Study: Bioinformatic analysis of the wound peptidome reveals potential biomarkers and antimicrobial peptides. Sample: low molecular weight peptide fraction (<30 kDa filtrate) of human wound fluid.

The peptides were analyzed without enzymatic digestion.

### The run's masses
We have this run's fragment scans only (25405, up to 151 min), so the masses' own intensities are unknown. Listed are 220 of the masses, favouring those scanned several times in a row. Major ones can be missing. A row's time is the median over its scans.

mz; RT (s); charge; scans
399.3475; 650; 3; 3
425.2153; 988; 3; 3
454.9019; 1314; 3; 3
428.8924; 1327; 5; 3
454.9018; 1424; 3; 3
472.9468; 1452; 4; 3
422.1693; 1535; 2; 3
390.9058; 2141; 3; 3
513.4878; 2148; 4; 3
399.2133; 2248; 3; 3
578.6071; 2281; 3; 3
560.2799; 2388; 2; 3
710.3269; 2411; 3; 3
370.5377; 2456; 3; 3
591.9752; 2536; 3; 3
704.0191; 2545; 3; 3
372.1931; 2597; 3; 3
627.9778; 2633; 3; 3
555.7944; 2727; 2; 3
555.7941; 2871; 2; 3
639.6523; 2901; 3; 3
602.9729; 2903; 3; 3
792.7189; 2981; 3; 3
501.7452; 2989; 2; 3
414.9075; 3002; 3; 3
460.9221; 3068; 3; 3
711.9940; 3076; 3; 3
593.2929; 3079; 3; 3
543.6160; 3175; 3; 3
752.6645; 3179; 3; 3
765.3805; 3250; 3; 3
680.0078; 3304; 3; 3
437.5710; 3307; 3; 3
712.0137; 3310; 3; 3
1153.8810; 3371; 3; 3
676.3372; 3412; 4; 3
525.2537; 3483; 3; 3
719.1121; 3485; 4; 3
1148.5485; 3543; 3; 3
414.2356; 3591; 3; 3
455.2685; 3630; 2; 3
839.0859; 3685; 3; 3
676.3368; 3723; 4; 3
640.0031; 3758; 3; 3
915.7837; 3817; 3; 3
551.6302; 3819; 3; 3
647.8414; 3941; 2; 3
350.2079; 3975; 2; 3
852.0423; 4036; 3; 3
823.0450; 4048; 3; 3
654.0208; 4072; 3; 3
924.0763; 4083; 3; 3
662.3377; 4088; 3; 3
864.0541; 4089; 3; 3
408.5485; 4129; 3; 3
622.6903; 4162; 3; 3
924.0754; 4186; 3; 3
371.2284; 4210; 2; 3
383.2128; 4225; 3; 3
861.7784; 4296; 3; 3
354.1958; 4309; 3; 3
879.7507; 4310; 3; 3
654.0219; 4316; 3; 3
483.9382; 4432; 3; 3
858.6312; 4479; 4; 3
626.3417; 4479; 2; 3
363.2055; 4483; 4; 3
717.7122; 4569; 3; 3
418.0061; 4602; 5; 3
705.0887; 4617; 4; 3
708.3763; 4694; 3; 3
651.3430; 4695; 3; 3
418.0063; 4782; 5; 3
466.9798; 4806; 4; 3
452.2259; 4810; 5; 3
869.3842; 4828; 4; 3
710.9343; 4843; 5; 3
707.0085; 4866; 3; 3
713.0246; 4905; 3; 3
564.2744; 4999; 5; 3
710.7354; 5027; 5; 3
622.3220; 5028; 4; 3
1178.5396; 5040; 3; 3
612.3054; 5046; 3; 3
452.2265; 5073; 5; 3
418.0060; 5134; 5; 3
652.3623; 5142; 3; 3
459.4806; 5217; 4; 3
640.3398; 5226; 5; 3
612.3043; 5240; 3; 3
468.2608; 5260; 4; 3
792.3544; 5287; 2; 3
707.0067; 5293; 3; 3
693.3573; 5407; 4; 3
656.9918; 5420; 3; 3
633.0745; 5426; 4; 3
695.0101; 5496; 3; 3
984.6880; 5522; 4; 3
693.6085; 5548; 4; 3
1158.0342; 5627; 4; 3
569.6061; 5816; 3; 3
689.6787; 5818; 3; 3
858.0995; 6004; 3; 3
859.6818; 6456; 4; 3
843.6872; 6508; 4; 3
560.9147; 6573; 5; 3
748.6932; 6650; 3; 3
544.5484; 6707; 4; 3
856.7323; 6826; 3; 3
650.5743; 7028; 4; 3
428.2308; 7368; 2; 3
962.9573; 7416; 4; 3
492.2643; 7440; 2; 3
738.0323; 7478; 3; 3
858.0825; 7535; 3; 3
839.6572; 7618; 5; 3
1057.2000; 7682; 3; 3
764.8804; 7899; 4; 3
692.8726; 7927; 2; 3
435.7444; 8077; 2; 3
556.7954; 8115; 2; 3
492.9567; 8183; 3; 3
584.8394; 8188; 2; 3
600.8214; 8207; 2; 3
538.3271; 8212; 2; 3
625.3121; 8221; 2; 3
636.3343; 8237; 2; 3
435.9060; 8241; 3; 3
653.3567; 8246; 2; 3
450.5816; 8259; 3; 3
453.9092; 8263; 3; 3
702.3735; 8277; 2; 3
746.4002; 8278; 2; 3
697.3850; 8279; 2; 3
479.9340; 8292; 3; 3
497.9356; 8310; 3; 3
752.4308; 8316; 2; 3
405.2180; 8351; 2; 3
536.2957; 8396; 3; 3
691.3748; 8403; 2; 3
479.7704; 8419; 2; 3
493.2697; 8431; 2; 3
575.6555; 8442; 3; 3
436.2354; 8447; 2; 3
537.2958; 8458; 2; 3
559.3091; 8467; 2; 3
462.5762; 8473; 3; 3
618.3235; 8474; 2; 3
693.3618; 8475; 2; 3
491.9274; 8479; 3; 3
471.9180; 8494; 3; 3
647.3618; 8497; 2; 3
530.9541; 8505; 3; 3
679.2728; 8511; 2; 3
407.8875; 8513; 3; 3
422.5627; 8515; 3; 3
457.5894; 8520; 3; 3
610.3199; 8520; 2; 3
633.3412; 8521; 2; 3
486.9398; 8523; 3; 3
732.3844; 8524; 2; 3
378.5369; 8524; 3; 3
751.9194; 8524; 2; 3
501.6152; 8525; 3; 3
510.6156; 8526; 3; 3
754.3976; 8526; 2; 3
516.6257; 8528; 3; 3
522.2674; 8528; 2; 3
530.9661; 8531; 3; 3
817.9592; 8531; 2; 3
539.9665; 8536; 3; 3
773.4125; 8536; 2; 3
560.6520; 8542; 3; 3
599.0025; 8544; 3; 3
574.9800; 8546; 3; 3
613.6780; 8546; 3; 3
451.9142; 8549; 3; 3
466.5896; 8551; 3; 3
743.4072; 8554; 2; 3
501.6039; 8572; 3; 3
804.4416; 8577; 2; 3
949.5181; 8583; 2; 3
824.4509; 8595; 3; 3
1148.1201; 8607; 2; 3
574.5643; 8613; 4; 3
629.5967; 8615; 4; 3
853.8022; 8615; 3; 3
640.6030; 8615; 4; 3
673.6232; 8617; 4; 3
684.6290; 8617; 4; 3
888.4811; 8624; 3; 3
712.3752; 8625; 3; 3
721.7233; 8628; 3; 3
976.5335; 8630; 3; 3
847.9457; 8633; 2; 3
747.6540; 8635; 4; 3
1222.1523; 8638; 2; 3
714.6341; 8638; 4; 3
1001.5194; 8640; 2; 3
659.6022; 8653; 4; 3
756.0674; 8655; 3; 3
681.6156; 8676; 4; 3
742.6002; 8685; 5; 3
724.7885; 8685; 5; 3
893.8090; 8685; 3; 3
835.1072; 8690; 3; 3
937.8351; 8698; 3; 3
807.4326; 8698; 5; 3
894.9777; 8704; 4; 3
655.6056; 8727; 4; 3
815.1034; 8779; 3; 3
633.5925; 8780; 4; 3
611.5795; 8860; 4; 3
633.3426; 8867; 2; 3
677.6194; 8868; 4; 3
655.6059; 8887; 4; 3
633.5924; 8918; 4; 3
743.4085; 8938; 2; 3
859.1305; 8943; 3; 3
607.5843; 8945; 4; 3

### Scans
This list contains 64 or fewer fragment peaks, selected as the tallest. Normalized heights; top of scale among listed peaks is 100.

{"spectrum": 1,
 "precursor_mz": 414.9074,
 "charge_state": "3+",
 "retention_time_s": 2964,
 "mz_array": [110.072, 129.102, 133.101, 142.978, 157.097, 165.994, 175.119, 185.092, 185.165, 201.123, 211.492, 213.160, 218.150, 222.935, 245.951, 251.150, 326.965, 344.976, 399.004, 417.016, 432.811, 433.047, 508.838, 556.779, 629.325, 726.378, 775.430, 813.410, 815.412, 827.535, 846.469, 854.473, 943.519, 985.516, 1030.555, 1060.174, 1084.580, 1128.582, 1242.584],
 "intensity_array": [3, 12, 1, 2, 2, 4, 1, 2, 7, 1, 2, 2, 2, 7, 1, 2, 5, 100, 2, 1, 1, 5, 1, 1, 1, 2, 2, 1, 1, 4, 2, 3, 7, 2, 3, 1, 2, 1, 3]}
What it could be:
- VLSPADKTNVKA (confidence 90%)
Labelled peaks:
* 218.15 = y2 +KA
* 775.43 = y7
* 846.47 = y8 +A
* 943.52 = y9 +P
* 1030.56 = y10 +S
* 213.16 = b2 +VL
* 201.12 = y2-NH3
* 185.17 = a2

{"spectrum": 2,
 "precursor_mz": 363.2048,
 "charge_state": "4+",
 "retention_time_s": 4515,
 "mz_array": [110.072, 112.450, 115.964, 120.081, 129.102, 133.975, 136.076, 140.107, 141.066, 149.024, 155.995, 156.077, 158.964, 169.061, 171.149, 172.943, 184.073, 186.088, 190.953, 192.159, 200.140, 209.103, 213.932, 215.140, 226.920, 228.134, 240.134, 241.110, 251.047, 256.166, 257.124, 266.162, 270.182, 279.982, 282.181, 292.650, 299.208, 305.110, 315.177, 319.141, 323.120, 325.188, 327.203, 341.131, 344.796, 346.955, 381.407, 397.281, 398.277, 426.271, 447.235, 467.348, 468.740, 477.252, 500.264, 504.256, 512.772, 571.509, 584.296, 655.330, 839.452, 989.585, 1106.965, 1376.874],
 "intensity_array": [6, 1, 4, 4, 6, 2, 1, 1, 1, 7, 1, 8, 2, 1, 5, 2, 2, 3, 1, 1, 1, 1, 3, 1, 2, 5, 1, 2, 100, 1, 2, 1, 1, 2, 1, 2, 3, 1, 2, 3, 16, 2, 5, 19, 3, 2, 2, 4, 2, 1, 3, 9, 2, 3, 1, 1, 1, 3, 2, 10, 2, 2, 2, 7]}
What it could be:
- VVAGVANALAHKYH (confidence 99%)
Labelled peaks:
* 156.08 = y1 +H
* 319.14 = y2 +Y
* 447.24 = y3 +K
* 584.30 = y4 +H
* 292.65 = y4++
* 655.33 = y5 +A
* 839.45 = y7 +AL
* 477.25 = y8++ +N
* 512.77 = y9++ +A
* 270.18 = b3 +VVA
* 327.20 = b4 +G
* 426.27 = b5 +V
* 468.74 = y8-NH3++
* 504.26 = y9-NH3++
* 171.15 = a2
* 299.21 = a4
* 398.28 = a5
* 110.07 = immonium H
* 136.08 = immonium Y

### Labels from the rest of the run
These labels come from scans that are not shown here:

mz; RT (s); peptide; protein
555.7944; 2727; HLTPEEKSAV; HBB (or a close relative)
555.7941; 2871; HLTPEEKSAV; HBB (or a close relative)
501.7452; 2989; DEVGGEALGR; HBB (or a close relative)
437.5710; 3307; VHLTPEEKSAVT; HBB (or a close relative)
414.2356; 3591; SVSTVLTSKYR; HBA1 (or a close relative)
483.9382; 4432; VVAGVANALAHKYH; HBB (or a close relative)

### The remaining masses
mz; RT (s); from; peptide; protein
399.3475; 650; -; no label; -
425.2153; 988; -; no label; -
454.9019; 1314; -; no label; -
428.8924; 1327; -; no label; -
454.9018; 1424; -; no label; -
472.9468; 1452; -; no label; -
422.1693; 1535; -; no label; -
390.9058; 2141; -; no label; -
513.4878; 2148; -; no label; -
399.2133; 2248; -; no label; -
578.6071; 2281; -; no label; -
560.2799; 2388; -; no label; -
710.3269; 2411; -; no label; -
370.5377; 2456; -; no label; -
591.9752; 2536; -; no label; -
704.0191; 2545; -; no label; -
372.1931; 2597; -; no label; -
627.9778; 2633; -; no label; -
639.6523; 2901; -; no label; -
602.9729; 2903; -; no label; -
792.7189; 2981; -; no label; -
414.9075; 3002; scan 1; VLSPADKTNVKA; HBA1 (or a close relative)
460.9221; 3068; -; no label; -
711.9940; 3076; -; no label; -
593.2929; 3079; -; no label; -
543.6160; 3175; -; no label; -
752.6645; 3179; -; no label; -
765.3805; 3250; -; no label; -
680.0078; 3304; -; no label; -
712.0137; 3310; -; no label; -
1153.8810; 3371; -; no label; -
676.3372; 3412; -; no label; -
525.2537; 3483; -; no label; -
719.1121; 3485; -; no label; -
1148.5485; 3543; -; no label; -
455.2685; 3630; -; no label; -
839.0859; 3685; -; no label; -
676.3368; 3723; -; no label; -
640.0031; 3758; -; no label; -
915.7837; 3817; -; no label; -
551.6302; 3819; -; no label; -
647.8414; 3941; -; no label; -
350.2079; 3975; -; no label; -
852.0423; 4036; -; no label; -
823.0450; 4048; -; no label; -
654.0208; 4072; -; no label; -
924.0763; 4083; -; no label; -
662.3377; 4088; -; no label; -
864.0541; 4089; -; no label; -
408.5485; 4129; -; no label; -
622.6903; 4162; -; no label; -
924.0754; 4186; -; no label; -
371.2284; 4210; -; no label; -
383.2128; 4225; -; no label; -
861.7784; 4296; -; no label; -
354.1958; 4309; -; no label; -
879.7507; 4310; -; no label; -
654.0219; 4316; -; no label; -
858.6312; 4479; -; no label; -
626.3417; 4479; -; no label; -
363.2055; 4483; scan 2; VVAGVANALAHKYH; HBB (or a close relative)
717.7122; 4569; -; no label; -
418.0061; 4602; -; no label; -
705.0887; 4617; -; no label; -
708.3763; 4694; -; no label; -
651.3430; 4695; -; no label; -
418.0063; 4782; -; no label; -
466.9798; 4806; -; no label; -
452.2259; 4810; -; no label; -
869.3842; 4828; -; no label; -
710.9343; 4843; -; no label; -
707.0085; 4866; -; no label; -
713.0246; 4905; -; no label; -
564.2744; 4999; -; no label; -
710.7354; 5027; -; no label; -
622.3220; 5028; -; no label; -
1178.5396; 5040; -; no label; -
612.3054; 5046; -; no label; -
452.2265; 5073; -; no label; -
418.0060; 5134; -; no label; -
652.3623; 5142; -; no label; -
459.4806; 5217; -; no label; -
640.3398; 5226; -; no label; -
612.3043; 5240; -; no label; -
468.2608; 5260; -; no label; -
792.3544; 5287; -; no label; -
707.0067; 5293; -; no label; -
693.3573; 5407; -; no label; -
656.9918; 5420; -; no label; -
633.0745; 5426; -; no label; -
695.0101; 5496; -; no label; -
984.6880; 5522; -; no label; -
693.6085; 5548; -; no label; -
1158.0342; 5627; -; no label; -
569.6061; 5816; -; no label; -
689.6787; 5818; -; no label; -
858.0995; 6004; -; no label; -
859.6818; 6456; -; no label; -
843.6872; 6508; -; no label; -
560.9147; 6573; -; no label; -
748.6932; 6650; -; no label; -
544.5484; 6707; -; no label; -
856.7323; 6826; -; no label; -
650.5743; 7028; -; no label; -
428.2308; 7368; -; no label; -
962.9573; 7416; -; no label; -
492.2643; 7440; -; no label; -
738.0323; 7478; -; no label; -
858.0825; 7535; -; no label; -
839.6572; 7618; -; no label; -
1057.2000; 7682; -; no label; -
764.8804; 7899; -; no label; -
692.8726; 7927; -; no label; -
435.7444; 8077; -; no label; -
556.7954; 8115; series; likely a PEG-type polymer or detergent, one of a series 44.026 Da apart in neutral mass; -
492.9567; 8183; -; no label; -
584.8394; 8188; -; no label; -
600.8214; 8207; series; likely a PEG-type polymer or detergent, one of a series 44.026 Da apart in neutral mass; -
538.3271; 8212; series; likely a PEG-type polymer or detergent, one of a series 44.026 Da apart in neutral mass; -
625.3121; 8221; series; likely a PEG-type polymer or detergent, one of a series 44.026 Da apart in neutral mass; -
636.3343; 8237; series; likely a PEG-type polymer or detergent, one of a series 44.026 Da apart in neutral mass; -
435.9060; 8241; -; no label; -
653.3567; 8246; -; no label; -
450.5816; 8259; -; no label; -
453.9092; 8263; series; likely a PEG-type polymer or detergent, one of a series 44.026 Da apart in neutral mass; -
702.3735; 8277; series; likely a PEG-type polymer or detergent, one of a series 44.026 Da apart in neutral mass; -
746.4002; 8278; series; likely a PEG-type polymer or detergent, one of a series 44.026 Da apart in neutral mass; -
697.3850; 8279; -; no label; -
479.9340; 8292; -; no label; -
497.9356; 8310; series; likely a PEG-type polymer or detergent, one of a series 44.026 Da apart in neutral mass; -
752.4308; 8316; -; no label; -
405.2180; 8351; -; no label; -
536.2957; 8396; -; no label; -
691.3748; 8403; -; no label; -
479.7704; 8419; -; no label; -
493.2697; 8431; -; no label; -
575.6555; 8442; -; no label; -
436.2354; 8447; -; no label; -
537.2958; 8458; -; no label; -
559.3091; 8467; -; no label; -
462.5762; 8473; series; likely a PEG-type polymer or detergent, one of a series 44.026 Da apart in neutral mass; -
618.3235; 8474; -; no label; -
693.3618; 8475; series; likely a PEG-type polymer or detergent, one of a series 44.026 Da apart in neutral mass; -
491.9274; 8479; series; likely a PEG-type polymer or detergent, one of a series 44.026 Da apart in neutral mass; -
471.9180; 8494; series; likely a PEG-type polymer or detergent, one of a series 44.026 Da apart in neutral mass; -
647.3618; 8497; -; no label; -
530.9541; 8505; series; likely a PEG-type polymer or detergent, one of a series 44.026 Da apart in neutral mass; -
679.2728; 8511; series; likely a PEG-type polymer or detergent, one of a series 44.026 Da apart in neutral mass; -
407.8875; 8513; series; likely a PEG-type polymer or detergent, one of a series 44.026 Da apart in neutral mass; -
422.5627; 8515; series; likely a PEG-type polymer or detergent, one of a series 44.026 Da apart in neutral mass; -
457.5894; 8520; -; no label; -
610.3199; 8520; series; likely a PEG-type polymer or detergent, one of a series 44.026 Da apart in neutral mass; -
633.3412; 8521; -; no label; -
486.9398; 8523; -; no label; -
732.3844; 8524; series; likely a PEG-type polymer or detergent, one of a series 44.026 Da apart in neutral mass; -
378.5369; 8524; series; likely a PEG-type polymer or detergent, one of a series 44.026 Da apart in neutral mass; -
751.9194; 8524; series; likely a PEG-type polymer or detergent, one of a series 44.026 Da apart in neutral mass; -
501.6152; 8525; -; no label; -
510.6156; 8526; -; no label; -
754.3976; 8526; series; likely a PEG-type polymer or detergent, one of a series 44.026 Da apart in neutral mass; -
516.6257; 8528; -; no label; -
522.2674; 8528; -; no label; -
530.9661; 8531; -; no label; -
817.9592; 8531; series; likely a PEG-type polymer or detergent, one of a series 44.026 Da apart in neutral mass; -
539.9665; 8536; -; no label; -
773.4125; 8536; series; likely a PEG-type polymer or detergent, one of a series 44.026 Da apart in neutral mass; -
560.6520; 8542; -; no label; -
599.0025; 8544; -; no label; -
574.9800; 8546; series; likely a PEG-type polymer or detergent, one of a series 44.026 Da apart in neutral mass; -
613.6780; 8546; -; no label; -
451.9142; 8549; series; likely a PEG-type polymer or detergent, one of a series 44.026 Da apart in neutral mass; -
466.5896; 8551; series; likely a PEG-type polymer or detergent, one of a series 44.026 Da apart in neutral mass; -
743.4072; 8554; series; likely a PEG-type polymer or detergent, one of a series 44.026 Da apart in neutral mass; -
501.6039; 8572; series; likely a PEG-type polymer or detergent, one of a series 44.026 Da apart in neutral mass; -
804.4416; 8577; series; likely a PEG-type polymer or detergent, one of a series 44.026 Da apart in neutral mass; -
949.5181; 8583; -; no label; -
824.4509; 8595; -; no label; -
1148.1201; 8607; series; likely a PEG-type polymer or detergent, one of a series 44.026 Da apart in neutral mass; -
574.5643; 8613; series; likely a PEG-type polymer or detergent, one of a series 44.026 Da apart in neutral mass; -
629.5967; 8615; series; likely a PEG-type polymer or detergent, one of a series 44.026 Da apart in neutral mass; -
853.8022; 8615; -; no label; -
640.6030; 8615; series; likely a PEG-type polymer or detergent, one of a series 44.026 Da apart in neutral mass; -
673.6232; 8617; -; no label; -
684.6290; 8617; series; likely a PEG-type polymer or detergent, one of a series 44.026 Da apart in neutral mass; -
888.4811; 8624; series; likely a PEG-type polymer or detergent, one of a series 44.026 Da apart in neutral mass; -
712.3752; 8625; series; likely a PEG-type polymer or detergent, one of a series 44.026 Da apart in neutral mass; -
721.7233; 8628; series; likely a PEG-type polymer or detergent, one of a series 44.026 Da apart in neutral mass; -
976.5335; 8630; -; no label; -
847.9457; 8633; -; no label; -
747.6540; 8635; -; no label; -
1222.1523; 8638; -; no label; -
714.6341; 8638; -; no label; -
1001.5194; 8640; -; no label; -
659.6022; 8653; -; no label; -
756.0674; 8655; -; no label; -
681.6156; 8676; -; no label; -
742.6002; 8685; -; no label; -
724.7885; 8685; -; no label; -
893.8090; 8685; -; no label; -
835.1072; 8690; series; likely a PEG-type polymer or detergent, one of a series 44.026 Da apart in neutral mass; -
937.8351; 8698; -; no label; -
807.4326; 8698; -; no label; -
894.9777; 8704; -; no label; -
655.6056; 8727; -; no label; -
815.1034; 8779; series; likely a PEG-type polymer or detergent, one of a series 44.026 Da apart in neutral mass; -
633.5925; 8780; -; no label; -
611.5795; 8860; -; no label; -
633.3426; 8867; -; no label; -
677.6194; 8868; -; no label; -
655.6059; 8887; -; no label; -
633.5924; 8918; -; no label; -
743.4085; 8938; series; likely a PEG-type polymer or detergent, one of a series 44.026 Da apart in neutral mass; -
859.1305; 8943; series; likely a PEG-type polymer or detergent, one of a series 44.026 Da apart in neutral mass; -
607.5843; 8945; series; likely a PEG-type polymer or detergent, one of a series 44.026 Da apart in neutral mass; -

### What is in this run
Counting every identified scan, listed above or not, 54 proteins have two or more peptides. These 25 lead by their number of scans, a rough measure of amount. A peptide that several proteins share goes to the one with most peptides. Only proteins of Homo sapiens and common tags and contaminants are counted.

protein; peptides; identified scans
Hemoglobin subunit alpha (HBA1, P69905); 134; 220
Hemoglobin subunit beta (HBB, P68871); 103; 170
Fibrinogen alpha chain (FGA, P02671); 105; 144
Fibrinogen beta chain (FGB, P02675); 23; 24
Neuroblast differentiation-associated protein AHNAK (AHNAK, Q09666); 23; 23
Thymosin beta-4 (TMSB4X, P62328); 10; 23
Collagen alpha-2(I) chain (COL1A2, P08123); 18; 18
Apolipoprotein A-IV (APOA4, P06727); 16; 16
Inter-alpha-trypsin inhibitor heavy chain H4 (ITIH4, Q14624); 8; 14
Actin, aortic smooth muscle (ACTA2, P62736) (or a close relative); 13; 13
Apolipoprotein A-I (APOA1, P02647); 11; 11
Vimentin (VIM, P08670); 10; 10
Myosin-7 (MYH7, P12883); 9; 9
Myosin-2 (MYH2, Q9UKX2); 8; 8
Albumin (ALB, P02768); 7; 7
Titin (TTN, Q8WZ42); 7; 7
Filaggrin (FLG, P20930); 7; 7
Histone H1.4 (H1-4, P10412); 5; 7
Histone H2A type 1-B/E (H2AC4, P04908) (or a close relative); 5; 5
Cofilin-1 (CFL1, P23528); 5; 5
Glyceraldehyde-3-phosphate dehydrogenase (GAPDH, P04406); 5; 5
Collagen alpha-1(I) chain (COL1A1, P02452); 5; 5
Carbonic anhydrase 1 (CA1, P00915); 5; 5
Myosin light chain 1/3, skeletal muscle isoform (MYL1, P05976); 5; 5
Fibrinogen gamma chain (FGG, P02679); 4; 5